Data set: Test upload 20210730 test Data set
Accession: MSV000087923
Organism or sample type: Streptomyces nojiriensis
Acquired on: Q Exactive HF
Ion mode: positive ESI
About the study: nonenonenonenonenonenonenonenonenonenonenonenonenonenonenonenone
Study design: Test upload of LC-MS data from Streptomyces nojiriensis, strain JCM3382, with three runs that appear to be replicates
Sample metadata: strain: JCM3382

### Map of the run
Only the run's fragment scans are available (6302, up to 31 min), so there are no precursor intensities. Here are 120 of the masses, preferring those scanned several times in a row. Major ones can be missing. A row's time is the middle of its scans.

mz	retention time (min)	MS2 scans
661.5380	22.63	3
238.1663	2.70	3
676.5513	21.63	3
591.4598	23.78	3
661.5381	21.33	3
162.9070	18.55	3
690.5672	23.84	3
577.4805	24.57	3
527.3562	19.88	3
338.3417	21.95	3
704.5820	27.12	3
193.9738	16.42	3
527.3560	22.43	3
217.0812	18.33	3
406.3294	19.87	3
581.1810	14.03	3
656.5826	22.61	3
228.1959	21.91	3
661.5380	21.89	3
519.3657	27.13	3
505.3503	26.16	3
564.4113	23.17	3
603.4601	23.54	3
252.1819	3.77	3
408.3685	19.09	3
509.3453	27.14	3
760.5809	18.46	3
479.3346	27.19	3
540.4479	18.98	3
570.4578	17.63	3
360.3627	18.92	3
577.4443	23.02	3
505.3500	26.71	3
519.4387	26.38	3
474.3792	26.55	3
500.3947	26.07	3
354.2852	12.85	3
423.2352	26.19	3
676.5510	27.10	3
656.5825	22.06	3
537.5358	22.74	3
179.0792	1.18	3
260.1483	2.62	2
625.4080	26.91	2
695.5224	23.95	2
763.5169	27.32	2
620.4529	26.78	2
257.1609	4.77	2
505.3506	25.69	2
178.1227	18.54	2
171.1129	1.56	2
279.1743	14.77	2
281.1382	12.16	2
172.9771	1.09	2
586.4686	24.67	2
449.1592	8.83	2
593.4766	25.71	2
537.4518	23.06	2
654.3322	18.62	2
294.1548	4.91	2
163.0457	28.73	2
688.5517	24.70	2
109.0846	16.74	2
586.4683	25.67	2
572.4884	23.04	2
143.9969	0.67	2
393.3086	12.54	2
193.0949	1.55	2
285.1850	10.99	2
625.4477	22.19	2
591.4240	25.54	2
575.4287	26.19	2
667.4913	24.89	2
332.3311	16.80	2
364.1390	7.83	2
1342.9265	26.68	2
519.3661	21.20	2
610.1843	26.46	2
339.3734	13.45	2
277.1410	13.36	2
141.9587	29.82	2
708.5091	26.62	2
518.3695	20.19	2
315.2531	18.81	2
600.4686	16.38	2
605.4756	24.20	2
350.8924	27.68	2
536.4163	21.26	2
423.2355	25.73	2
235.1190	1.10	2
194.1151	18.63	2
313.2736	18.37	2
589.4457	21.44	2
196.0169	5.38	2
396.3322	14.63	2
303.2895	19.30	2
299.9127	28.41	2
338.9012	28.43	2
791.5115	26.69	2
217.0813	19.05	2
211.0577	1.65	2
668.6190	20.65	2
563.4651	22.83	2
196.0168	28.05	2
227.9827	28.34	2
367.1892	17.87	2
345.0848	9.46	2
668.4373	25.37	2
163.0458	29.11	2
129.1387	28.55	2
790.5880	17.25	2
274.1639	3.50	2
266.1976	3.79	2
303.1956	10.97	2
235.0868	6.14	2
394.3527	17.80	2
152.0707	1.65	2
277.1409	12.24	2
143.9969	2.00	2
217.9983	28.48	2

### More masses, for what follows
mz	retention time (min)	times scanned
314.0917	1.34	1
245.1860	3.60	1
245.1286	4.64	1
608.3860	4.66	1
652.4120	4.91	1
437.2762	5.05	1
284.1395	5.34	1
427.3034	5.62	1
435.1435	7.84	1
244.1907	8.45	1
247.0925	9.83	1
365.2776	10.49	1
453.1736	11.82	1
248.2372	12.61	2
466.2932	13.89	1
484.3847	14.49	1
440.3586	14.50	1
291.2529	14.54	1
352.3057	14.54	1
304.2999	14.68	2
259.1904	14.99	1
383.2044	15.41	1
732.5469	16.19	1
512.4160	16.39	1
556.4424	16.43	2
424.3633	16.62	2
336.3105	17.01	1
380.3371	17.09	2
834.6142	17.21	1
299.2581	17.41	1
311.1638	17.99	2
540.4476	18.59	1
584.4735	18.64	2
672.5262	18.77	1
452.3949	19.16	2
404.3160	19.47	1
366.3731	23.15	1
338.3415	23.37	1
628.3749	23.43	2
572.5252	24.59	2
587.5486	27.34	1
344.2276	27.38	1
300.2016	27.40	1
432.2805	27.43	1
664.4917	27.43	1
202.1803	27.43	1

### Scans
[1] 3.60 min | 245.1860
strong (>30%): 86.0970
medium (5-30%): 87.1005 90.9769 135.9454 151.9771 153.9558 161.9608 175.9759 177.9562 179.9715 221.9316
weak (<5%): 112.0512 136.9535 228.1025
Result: Tentatively Leucylleucine, CC(C)CC(N)C(=O)NC(CC(C)C)C(=O)O or a related isomer (C12H24N2O3, [M+H]+). Likely class: Carboxylic acids and derivatives.
Assigned peaks: m/z 86.0970 C5H12N+

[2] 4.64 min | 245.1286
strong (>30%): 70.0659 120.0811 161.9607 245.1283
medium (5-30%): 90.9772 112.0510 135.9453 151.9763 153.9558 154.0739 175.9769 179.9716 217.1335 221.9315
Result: Tentatively cyclo(L-Phe-D-Pro), O=C1NC(Cc2ccccc2)C(=O)N2CCCC12 or a related isomer (C14H16N2O2, [M+H]+). Likely class: Carboxylic acids and derivatives.
Assigned peaks: m/z 245.1283 precursor; m/z 217.1335 C13H17N2O+ (loss of CO); m/z 154.0739 C7H10N2O2+•; m/z 120.0811 C8H10N+; m/z 70.0659 C4H8N+

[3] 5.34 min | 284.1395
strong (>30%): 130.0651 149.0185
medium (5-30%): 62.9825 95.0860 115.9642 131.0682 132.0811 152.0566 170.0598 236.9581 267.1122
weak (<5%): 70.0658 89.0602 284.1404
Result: Tentatively cyclo(L-Trp-L-Pro), O=C1NC(Cc2c[nH]c3ccccc23)C(=O)N2CCCC12 or a related isomer (C16H17N3O2, [M+H]+).

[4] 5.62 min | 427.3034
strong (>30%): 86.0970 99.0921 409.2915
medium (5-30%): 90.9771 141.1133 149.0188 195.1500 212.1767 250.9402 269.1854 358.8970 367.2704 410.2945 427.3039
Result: Tentatively leupeptin, CC(=O)NC(CC(C)C)C(=O)NC(CC(C)C)C(=O)NC(C=O)CCCNC(=N)N or a related isomer (C20H38N6O4, [M+H]+). Likely class: Carboxylic acids and derivatives.
Assigned peaks: m/z 427.3039 precursor; m/z 367.2704 C19H35N4O3+ (loss of CH4N2O); m/z 212.1767 C11H22N3O+; m/z 195.1500 C11H19N2O+; m/z 141.1133 C6H13N4+; m/z 99.0921 C5H11N2+; m/z 86.0970 C5H12N+

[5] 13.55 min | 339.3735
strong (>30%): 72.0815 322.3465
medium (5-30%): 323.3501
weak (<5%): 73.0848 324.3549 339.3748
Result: Tentatively N'-[(Z)-octadec-9-enyl]butane-1,4-diamine, CCCCCCCCC=CCCCCCCCCNCCCCN or a related isomer (C22H46N2, [M+H]+). Likely class: Organonitrogen compounds.
Assigned peaks: m/z 339.3748 precursor; m/z 72.0815 C4H10N+

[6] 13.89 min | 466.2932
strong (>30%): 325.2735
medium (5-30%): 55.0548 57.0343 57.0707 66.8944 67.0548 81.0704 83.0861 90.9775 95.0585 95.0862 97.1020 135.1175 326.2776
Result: lysophosphatidylethanolamine; LPE 17:1; C22H44NO7P; [M+H]+. Double-bond position and branching are not determined.
Assigned peaks: m/z 325.2735 C20H37O3+; m/z 135.1175 C10H15+; m/z 97.1020 C7H13+; m/z 95.0862 C7H11+; m/z 83.0861 C6H11+; m/z 81.0704 C6H9+; m/z 67.0548 C5H7+; m/z 57.0707 C4H9+; m/z 57.0343 C3H5O+; m/z 55.0548 C4H7+

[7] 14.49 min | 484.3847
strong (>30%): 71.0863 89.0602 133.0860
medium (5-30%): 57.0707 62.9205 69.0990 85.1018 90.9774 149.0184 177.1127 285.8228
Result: Tentatively CCCCCCCCCCOCCOCCOCCOCCOCCOCCOCCO or a related isomer (C24H50O8, [M+NH4]+). Likely class: Organooxygen compounds.
Assigned peaks: m/z 177.1127 C8H17O4+; m/z 133.0860 C6H13O3+; m/z 89.0602 C4H9O2+; m/z 85.1018 C6H13+; m/z 71.0863 C5H11+; m/z 57.0707 C4H9+

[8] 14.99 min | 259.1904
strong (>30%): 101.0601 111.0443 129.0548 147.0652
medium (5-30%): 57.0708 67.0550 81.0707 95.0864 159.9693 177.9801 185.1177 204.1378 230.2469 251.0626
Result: Likely Mono(2-ethylhexyl) adipate, CCCCC(CC)COC(=O)CCCCC(=O)O or a close isomer (C14H26O4, [M+H]+). Likely class: Fatty Acyls.
Assigned peaks: m/z 185.1177 C10H17O3+ (loss of C4H10O); m/z 147.0652 C6H11O4+; m/z 129.0548 C6H9O3+; m/z 111.0443 C6H7O2+; m/z 101.0601 C5H9O2+; m/z 95.0864 C7H11+; m/z 81.0707 C6H9+; m/z 67.0550 C5H7+; m/z 57.0708 C4H9+
Possible structures for C14H26O4 [M+H]+ (probability): Mono(2-ethylhexyl) adipate, CCCCC(CC)COC(=O)CCCCC(=O)O 0.39; Diisobutyl adipate, CC(C)COC(=O)CCCCC(=O)OCC(C)C 0.04; something else 0.57

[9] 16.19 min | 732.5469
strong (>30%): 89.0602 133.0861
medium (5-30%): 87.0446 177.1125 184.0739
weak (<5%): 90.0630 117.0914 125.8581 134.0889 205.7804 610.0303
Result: Tentatively CCCCCCCCCCCCOCCOCCOCCOCCOCCOCCOCCOCCOCCOCCOCCOCCO or a related isomer (C36H74O13, [M+NH4]+). Likely class: Organooxygen compounds.
Assigned peaks: m/z 177.1125 C8H17O4+; m/z 133.0861 C6H13O3+; m/z 89.0602 C4H9O2+; m/z 87.0446 C4H7O2+

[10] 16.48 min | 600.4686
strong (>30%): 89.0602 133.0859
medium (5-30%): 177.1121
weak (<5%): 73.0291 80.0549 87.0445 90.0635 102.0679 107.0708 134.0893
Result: Likely Polidocanol, CCCCCCCCCCCCOCCOCCOCCOCCOCCOCCOCCOCCOCCO or a close isomer (C30H62O10, [M+NH4]+). Likely class: Organooxygen compounds.
Assigned peaks: m/z 177.1121 C8H17O4+; m/z 133.0859 C6H13O3+; m/z 89.0602 C4H9O2+

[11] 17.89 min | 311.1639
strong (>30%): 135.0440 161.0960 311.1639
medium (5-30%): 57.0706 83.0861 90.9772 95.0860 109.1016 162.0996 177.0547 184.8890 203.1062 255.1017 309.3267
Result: [M+H]+ of C20H22O3. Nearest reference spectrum Avobenzone, COc1ccc(C(=O)CC(=O)c2ccc(C(C)(C)C)cc2)cc1; the fit is partial, so an isomer is as likely. Class: Phenylpropanoids and polyketides > Linear 1,3-diarylpropanoids.
Assigned peaks: m/z 311.1639 precursor; m/z 255.1017 C16H15O3+ (loss of C4H8); m/z 203.1062 C13H15O2+; m/z 177.0547 C10H9O3+; m/z 161.0960 C11H13O+; m/z 135.0440 C8H7O2+; m/z 109.1016 C8H13+; m/z 95.0860 C7H11+

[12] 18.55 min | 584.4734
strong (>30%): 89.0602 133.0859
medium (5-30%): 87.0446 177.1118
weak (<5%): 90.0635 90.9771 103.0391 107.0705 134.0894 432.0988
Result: Tentatively CCCCCCCCCCCCCCOCCOCCOCCOCCOCCOCCOCCOCCO or a related isomer (C30H62O9, [M+NH4]+). Likely class: Organooxygen compounds.
Assigned peaks: m/z 177.1118 C8H17O4+; m/z 133.0859 C6H13O3+; m/z 89.0602 C4H9O2+; m/z 87.0446 C4H7O2+

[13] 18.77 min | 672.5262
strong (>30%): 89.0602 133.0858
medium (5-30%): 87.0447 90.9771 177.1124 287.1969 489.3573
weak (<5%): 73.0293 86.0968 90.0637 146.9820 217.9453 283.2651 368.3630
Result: Tentatively CCCCCCCCCCCCCCOCCOCCOCCOCCOCCOCCOCCOCCOCCOCCO or a related isomer (C34H70O11, [M+NH4]+). Likely class: Organooxygen compounds.
Assigned peaks: m/z 177.1124 C8H17O4+; m/z 133.0858 C6H13O3+; m/z 89.0602 C4H9O2+; m/z 87.0447 C4H7O2+

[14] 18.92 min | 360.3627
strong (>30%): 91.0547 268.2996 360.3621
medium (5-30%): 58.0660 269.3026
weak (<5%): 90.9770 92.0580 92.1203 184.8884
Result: Cetalkonium, CCCCCCCCCCCCCCCC[N+](C)(C)Cc1ccccc1 or a close isomer (C25H46N, [M]+). Likely class: Benzene and substituted derivatives.
Assigned peaks: m/z 360.3621 precursor; m/z 268.2996 C18H38N+ (loss of C7H8); m/z 91.0547 C7H7+; m/z 58.0660 C3H8N+

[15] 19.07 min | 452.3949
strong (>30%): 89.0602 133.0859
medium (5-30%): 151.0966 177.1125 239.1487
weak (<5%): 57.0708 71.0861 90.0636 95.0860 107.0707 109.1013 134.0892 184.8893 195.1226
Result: Likely CCCCCCCCCCCCCCOCCOCCOCCOCCOCCO or a close isomer (C24H50O6, [M+NH4]+). Likely class: Organooxygen compounds.
Assigned peaks: m/z 239.1487 C10H23O6+; m/z 195.1226 C8H19O5+; m/z 151.0966 C6H15O4+; m/z 109.1013 C8H13+

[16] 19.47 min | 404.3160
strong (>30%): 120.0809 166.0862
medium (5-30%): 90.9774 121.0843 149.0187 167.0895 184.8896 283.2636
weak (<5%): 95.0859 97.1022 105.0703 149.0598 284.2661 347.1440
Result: Likely Phe-C16:0, CCCCCCCCCCCCCCCC(=O)NC(Cc1ccccc1)C(=O)O or a close isomer (C25H41NO3, [M+H]+). Likely class: Carboxylic acids and derivatives.
Assigned peaks: m/z 283.2636 C18H35O2+; m/z 166.0862 C9H12NO2+; m/z 120.0809 C8H10N+; m/z 105.0703 C8H9+; m/z 97.1022 C7H13+

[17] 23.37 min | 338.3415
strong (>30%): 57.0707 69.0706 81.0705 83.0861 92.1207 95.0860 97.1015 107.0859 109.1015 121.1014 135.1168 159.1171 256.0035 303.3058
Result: A weak lead: FA 22:1 amide, C22H43NO, [M+H]+.
Assigned peaks: m/z 303.3058 C22H39+ (loss of H2O + NH3); m/z 135.1168 C10H15+; m/z 121.1014 C9H13+; m/z 109.1015 C8H13+; m/z 107.0859 C8H11+; m/z 97.1015 C7H13+; m/z 95.0860 C7H11+; m/z 83.0861 C6H11+; m/z 81.0705 C6H9+; m/z 69.0706 C5H9+; m/z 57.0707 C4H9+

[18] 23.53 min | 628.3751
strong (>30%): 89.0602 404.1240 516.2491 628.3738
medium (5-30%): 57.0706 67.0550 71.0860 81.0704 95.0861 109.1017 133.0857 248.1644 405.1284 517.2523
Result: Bemotrizinol, CCCCC(CC)COc1ccc(-c2nc(-c3ccc(OC)cc3)nc(-c3ccc(OCC(CC)CCCC)cc3O)n2)c(O)c1 or a close isomer (C38H49N3O5, [M+H]+). Likely class: Phenol ethers.
Assigned peaks: m/z 628.3738 precursor; m/z 516.2491 C30H34N3O5+; m/z 404.1240 C22H18N3O5+; m/z 248.1644 C15H22NO2+; m/z 109.1017 C8H13+; m/z 95.0861 C7H11+; m/z 81.0704 C6H9+; m/z 71.0860 C5H11+; m/z 67.0550 C5H7+; m/z 57.0706 C4H9+
Possible structures for C38H49N3O5 [M+H]+ (probability): Bemotrizinol, CCCCC(CC)COc1ccc(-c2nc(-c3ccc(OC)cc3)nc(-c3ccc(OCC(CC)CCCC)cc3O)n2)c(O)c1 0.43; something else 0.57

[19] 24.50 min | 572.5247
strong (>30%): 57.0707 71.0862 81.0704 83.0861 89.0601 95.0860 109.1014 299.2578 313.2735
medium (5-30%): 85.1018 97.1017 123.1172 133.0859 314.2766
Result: [M+NH4]+ of DG 15:0_16:0, C34H66O5 (rule-based lipid annotation). Branching and the place of the chain on the backbone are not determined.
Assigned peaks: m/z 313.2735 C19H37O3+; m/z 299.2578 C18H35O3+; m/z 123.1172 C9H15+; m/z 109.1014 C8H13+; m/z 97.1017 C7H13+; m/z 95.0860 C7H11+; m/z 85.1018 C6H13+; m/z 83.0861 C6H11+; m/z 81.0704 C6H9+; m/z 71.0862 C5H11+; m/z 57.0707 C4H9+

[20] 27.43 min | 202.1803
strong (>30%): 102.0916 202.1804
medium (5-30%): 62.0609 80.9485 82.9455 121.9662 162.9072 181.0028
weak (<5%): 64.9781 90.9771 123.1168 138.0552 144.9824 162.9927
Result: [M+H]+ of C11H23NO2; best candidate, uncertain: 4-Hydroxy-1-(2-hydroxyethyl)-2,2,6,6-tetramethylpiperidine, CC1(C)CC(O)CC(C)(C)N1CCO.

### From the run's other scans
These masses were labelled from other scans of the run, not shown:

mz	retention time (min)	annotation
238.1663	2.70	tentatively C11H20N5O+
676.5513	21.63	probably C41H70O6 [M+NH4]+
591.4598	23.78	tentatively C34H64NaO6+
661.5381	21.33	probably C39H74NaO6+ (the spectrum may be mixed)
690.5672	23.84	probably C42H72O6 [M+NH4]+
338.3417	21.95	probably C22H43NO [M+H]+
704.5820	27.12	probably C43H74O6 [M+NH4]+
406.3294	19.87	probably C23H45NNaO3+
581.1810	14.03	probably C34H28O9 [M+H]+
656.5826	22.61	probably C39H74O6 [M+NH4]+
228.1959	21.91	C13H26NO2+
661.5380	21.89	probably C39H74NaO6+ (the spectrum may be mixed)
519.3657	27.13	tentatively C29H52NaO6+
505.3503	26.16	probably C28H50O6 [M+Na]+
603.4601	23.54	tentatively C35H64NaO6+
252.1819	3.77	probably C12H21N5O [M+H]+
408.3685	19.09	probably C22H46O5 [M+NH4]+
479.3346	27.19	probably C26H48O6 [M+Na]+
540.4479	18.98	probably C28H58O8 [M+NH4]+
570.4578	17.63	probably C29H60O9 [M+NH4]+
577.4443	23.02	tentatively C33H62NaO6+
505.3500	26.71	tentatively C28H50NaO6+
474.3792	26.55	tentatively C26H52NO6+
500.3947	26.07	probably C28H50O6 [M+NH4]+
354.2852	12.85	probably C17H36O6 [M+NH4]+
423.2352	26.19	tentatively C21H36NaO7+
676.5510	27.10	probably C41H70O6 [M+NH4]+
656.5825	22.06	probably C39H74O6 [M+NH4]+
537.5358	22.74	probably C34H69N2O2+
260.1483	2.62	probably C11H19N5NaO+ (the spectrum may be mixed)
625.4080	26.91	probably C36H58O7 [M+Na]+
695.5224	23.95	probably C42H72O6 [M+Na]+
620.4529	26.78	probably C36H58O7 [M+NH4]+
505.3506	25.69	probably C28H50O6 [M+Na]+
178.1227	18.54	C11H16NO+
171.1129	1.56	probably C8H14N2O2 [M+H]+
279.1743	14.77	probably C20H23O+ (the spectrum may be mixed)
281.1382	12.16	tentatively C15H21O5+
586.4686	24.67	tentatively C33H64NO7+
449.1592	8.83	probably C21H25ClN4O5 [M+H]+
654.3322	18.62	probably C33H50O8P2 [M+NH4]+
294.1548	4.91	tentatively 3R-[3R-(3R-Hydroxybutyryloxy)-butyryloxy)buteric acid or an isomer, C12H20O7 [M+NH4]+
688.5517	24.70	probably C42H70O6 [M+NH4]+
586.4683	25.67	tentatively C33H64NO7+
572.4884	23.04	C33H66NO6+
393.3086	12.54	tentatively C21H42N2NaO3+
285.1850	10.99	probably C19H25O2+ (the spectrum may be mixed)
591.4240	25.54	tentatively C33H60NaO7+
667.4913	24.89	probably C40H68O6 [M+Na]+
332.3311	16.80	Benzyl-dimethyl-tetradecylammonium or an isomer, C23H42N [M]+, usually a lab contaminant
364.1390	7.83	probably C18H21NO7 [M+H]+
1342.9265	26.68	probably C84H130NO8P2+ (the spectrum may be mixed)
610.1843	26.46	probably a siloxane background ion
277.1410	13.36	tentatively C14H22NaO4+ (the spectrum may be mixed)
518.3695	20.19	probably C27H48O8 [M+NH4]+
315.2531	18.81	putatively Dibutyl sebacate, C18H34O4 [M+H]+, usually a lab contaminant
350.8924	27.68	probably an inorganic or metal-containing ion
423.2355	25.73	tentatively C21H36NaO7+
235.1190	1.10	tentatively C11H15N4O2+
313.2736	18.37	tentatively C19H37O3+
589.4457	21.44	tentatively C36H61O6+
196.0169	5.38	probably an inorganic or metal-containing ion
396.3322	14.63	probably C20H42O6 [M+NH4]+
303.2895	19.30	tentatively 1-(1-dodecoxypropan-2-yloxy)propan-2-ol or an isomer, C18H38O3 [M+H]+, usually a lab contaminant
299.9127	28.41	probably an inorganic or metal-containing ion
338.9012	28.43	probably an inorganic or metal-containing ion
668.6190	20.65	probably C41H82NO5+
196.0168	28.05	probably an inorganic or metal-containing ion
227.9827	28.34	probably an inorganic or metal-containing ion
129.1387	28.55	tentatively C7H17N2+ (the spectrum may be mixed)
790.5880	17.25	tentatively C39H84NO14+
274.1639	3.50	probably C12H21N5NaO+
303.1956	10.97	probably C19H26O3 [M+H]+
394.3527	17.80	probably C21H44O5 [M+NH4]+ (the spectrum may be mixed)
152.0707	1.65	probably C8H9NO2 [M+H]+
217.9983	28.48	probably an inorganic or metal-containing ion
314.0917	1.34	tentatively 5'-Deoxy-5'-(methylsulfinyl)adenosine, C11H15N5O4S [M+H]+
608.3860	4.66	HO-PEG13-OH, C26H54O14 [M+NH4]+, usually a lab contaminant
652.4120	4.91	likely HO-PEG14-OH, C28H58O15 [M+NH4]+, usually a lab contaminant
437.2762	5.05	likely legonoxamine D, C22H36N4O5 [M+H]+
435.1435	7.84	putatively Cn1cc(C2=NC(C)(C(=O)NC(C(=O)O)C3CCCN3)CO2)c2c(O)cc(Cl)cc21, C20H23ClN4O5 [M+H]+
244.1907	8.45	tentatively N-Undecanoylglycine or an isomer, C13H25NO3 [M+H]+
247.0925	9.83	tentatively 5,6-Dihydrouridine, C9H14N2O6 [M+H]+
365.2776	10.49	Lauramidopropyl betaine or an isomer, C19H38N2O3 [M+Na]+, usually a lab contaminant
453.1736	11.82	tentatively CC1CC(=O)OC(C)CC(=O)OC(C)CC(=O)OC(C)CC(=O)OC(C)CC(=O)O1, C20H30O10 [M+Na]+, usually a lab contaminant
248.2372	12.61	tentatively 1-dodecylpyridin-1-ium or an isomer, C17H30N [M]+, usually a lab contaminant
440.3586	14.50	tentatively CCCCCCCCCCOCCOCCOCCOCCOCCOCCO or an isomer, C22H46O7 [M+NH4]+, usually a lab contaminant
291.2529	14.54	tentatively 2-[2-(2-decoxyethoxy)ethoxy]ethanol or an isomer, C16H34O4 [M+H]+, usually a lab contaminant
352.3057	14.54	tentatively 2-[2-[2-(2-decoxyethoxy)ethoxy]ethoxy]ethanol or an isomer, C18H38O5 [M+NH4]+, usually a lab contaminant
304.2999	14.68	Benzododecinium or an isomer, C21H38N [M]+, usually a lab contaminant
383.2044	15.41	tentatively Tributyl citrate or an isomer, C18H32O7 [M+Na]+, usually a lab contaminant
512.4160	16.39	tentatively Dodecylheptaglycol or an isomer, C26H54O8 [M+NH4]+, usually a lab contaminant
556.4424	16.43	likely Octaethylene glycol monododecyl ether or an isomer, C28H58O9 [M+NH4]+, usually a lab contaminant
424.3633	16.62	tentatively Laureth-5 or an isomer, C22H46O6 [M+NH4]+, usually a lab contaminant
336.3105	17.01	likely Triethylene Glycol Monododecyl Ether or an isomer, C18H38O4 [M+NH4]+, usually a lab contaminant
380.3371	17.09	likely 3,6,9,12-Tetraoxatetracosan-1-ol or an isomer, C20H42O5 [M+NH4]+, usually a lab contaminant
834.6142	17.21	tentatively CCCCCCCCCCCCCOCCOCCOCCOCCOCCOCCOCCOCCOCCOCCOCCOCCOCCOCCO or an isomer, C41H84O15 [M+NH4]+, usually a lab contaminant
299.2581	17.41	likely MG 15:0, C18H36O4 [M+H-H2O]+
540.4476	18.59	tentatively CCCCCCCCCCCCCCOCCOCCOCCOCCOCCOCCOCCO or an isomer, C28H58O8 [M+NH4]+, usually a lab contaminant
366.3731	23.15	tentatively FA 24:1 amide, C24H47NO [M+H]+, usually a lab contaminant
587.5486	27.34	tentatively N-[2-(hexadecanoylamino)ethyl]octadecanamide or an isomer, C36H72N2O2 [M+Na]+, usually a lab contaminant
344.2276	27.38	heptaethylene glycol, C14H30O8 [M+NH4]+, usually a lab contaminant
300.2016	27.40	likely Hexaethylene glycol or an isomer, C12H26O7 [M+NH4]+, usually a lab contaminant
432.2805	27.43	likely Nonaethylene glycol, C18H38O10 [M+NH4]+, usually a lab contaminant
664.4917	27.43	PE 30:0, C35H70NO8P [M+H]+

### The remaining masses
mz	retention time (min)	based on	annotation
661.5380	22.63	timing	probably [M+Na]+ of the molecule that gives 656.5826 (C39H74O6)
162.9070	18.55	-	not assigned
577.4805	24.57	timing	probably [M+Na]+ of the molecule that gives 572.5252 (DG 15:0_16:0)
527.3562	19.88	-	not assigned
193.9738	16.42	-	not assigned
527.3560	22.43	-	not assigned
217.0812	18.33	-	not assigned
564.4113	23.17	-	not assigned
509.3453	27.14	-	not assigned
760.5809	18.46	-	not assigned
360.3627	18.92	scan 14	Cetalkonium or an isomer, C25H46N [M]+, usually a lab contaminant
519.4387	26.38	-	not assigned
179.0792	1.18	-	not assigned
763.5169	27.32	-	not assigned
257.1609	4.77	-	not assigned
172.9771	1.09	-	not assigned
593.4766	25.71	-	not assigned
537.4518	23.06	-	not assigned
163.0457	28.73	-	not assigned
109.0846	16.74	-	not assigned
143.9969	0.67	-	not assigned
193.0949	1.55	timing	probably [M+Na]+ of the molecule that gives 171.1129 (C8H14N2O2)
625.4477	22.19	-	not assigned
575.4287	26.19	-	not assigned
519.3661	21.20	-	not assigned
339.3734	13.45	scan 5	tentatively N'-[(Z)-octadec-9-enyl]butane-1,4-diamine or an isomer, C22H46N2 [M+H]+
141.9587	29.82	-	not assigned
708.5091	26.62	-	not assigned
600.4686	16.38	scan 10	likely Polidocanol or an isomer, C30H62O10 [M+NH4]+, usually a lab contaminant
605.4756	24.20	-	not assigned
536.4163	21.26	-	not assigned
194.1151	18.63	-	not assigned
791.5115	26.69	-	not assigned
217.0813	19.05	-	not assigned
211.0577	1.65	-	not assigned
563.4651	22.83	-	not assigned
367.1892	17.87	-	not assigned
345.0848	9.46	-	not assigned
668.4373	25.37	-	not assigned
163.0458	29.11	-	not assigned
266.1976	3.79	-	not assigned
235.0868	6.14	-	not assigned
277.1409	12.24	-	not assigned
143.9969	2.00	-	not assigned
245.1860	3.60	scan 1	tentatively Leucylleucine or an isomer, C12H24N2O3 [M+H]+
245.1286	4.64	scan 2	tentatively cyclo(L-Phe-D-Pro) or an isomer, C14H16N2O2 [M+H]+
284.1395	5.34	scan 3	tentatively cyclo(L-Trp-L-Pro) or an isomer, C16H17N3O2 [M+H]+
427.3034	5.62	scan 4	tentatively leupeptin or an isomer, C20H38N6O4 [M+H]+
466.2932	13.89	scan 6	LPE 17:1, C22H44NO7P [M+H]+
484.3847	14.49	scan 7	tentatively CCCCCCCCCCOCCOCCOCCOCCOCCOCCOCCO or an isomer, C24H50O8 [M+NH4]+, usually a lab contaminant
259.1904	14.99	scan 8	likely Mono(2-ethylhexyl) adipate or an isomer, C14H26O4 [M+H]+, usually a lab contaminant
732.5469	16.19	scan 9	tentatively CCCCCCCCCCCCOCCOCCOCCOCCOCCOCCOCCOCCOCCOCCOCCOCCO or an isomer, C36H74O13 [M+NH4]+, usually a lab contaminant
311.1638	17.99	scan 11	tentatively Avobenzone or an isomer, C20H22O3 [M+H]+
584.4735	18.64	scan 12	tentatively CCCCCCCCCCCCCCOCCOCCOCCOCCOCCOCCOCCOCCO or an isomer, C30H62O9 [M+NH4]+, usually a lab contaminant
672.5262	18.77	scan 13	tentatively CCCCCCCCCCCCCCOCCOCCOCCOCCOCCOCCOCCOCCOCCOCCO or an isomer, C34H70O11 [M+NH4]+, usually a lab contaminant
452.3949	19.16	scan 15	likely CCCCCCCCCCCCCCOCCOCCOCCOCCOCCO or an isomer, C24H50O6 [M+NH4]+, usually a lab contaminant
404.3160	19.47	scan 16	likely Phe-C16:0 or an isomer, C25H41NO3 [M+H]+
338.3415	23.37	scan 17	tentatively FA 22:1 amide, C22H43NO [M+H]+, usually a lab contaminant
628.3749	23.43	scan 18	Bemotrizinol or an isomer, C38H49N3O5 [M+H]+, usually a lab contaminant
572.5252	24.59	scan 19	DG 15:0_16:0, C34H66O5 [M+NH4]+
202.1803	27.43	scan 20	tentatively 4-Hydroxy-1-(2-hydroxyethyl)-2,2,6,6-tetramethylpiperidine, C11H23NO2 [M+H]+, usually a lab contaminant

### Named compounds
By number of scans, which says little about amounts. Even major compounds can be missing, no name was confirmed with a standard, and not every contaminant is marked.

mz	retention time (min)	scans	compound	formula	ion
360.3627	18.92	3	Cetalkonium or an isomer, usually a lab contaminant	C25H46N	[M]+
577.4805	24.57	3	DG 15:0_16:0	C34H66O5	probably [M+Na]+
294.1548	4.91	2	tentatively 3R-[3R-(3R-Hydroxybutyryloxy)-butyryloxy)buteric acid or an isomer	C12H20O7	[M+NH4]+
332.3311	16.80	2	Benzyl-dimethyl-tetradecylammonium or an isomer, usually a lab contaminant	C23H42N	[M]+
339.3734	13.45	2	tentatively N'-[(Z)-octadec-9-enyl]butane-1,4-diamine or an isomer	C22H46N2	[M+H]+
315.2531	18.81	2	putatively Dibutyl sebacate, usually a lab contaminant	C18H34O4	[M+H]+
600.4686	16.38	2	likely Polidocanol or an isomer, usually a lab contaminant	C30H62O10	[M+NH4]+
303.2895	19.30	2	tentatively 1-(1-dodecoxypropan-2-yloxy)propan-2-ol or an isomer, usually a lab contaminant	C18H38O3	[M+H]+
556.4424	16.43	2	likely Octaethylene glycol monododecyl ether or an isomer, usually a lab contaminant	C28H58O9	[M+NH4]+
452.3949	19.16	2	likely CCCCCCCCCCCCCCOCCOCCOCCOCCOCCO or an isomer, usually a lab contaminant	C24H50O6	[M+NH4]+
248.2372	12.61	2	tentatively 1-dodecylpyridin-1-ium or an isomer, usually a lab contaminant	C17H30N	[M]+
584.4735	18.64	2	tentatively CCCCCCCCCCCCCCOCCOCCOCCOCCOCCOCCOCCOCCO or an isomer, usually a lab contaminant	C30H62O9	[M+NH4]+
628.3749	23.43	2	Bemotrizinol or an isomer, usually a lab contaminant	C38H49N3O5	[M+H]+
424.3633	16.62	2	tentatively Laureth-5 or an isomer, usually a lab contaminant	C22H46O6	[M+NH4]+
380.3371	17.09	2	likely 3,6,9,12-Tetraoxatetracosan-1-ol or an isomer, usually a lab contaminant	C20H42O5	[M+NH4]+
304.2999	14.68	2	Benzododecinium or an isomer, usually a lab contaminant	C21H38N	[M]+
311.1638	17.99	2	tentatively Avobenzone or an isomer	C20H22O3	[M+H]+
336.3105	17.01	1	likely Triethylene Glycol Monododecyl Ether or an isomer, usually a lab contaminant	C18H38O4	[M+NH4]+
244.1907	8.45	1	tentatively N-Undecanoylglycine or an isomer	C13H25NO3	[M+H]+
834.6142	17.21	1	tentatively CCCCCCCCCCCCCOCCOCCOCCOCCOCCOCCOCCOCCOCCOCCOCCOCCOCCOCCO or an isomer, usually a lab contaminant	C41H84O15	[M+NH4]+
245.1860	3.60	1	tentatively Leucylleucine or an isomer	C12H24N2O3	[M+H]+
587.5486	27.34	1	tentatively N-[2-(hexadecanoylamino)ethyl]octadecanamide or an isomer, usually a lab contaminant	C36H72N2O2	[M+Na]+
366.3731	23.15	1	tentatively FA 24:1 amide, usually a lab contaminant	C24H47NO	[M+H]+
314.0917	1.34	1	tentatively 5'-Deoxy-5'-(methylsulfinyl)adenosine	C11H15N5O4S	[M+H]+
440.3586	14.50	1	tentatively CCCCCCCCCCOCCOCCOCCOCCOCCOCCO or an isomer, usually a lab contaminant	C22H46O7	[M+NH4]+
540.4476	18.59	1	tentatively CCCCCCCCCCCCCCOCCOCCOCCOCCOCCOCCOCCO or an isomer, usually a lab contaminant	C28H58O8	[M+NH4]+
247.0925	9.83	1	tentatively 5,6-Dihydrouridine	C9H14N2O6	[M+H]+
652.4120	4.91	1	likely HO-PEG14-OH, usually a lab contaminant	C28H58O15	[M+NH4]+
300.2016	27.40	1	likely Hexaethylene glycol or an isomer, usually a lab contaminant	C12H26O7	[M+NH4]+
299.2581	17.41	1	likely MG 15:0	C18H36O4	[M+H-H2O]+
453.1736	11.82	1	tentatively CC1CC(=O)OC(C)CC(=O)OC(C)CC(=O)OC(C)CC(=O)OC(C)CC(=O)O1, usually a lab contaminant	C20H30O10	[M+Na]+
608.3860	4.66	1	HO-PEG13-OH, usually a lab contaminant	C26H54O14	[M+NH4]+
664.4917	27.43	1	PE 30:0	C35H70NO8P	[M+H]+
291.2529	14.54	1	tentatively 2-[2-(2-decoxyethoxy)ethoxy]ethanol or an isomer, usually a lab contaminant	C16H34O4	[M+H]+
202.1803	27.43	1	tentatively 4-Hydroxy-1-(2-hydroxyethyl)-2,2,6,6-tetramethylpiperidine, usually a lab contaminant	C11H23NO2	[M+H]+
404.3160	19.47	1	likely Phe-C16:0 or an isomer	C25H41NO3	[M+H]+
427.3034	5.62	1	tentatively leupeptin or an isomer	C20H38N6O4	[M+H]+
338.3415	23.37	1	tentatively FA 22:1 amide, usually a lab contaminant	C22H43NO	[M+H]+
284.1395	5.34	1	tentatively cyclo(L-Trp-L-Pro) or an isomer	C16H17N3O2	[M+H]+
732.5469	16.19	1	tentatively CCCCCCCCCCCCOCCOCCOCCOCCOCCOCCOCCOCCOCCOCCOCCOCCO or an isomer, usually a lab contaminant	C36H74O13	[M+NH4]+
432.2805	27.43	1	likely Nonaethylene glycol, usually a lab contaminant	C18H38O10	[M+NH4]+
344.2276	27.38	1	heptaethylene glycol, usually a lab contaminant	C14H30O8	[M+NH4]+
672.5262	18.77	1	tentatively CCCCCCCCCCCCCCOCCOCCOCCOCCOCCOCCOCCOCCOCCOCCO or an isomer, usually a lab contaminant	C34H70O11	[M+NH4]+
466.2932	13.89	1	LPE 17:1	C22H44NO7P	[M+H]+
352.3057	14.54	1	tentatively 2-[2-[2-(2-decoxyethoxy)ethoxy]ethoxy]ethanol or an isomer, usually a lab contaminant	C18H38O5	[M+NH4]+
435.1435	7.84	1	putatively Cn1cc(C2=NC(C)(C(=O)NC(C(=O)O)C3CCCN3)CO2)c2c(O)cc(Cl)cc21	C20H23ClN4O5	[M+H]+
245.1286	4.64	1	tentatively cyclo(L-Phe-D-Pro) or an isomer	C14H16N2O2	[M+H]+
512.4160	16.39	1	tentatively Dodecylheptaglycol or an isomer, usually a lab contaminant	C26H54O8	[M+NH4]+
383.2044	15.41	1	tentatively Tributyl citrate or an isomer, usually a lab contaminant	C18H32O7	[M+Na]+
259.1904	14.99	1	likely Mono(2-ethylhexyl) adipate or an isomer, usually a lab contaminant	C14H26O4	[M+H]+
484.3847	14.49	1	tentatively CCCCCCCCCCOCCOCCOCCOCCOCCOCCOCCO or an isomer, usually a lab contaminant	C24H50O8	[M+NH4]+
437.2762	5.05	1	likely legonoxamine D	C22H36N4O5	[M+H]+
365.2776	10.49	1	Lauramidopropyl betaine or an isomer, usually a lab contaminant	C19H38N2O3	[M+Na]+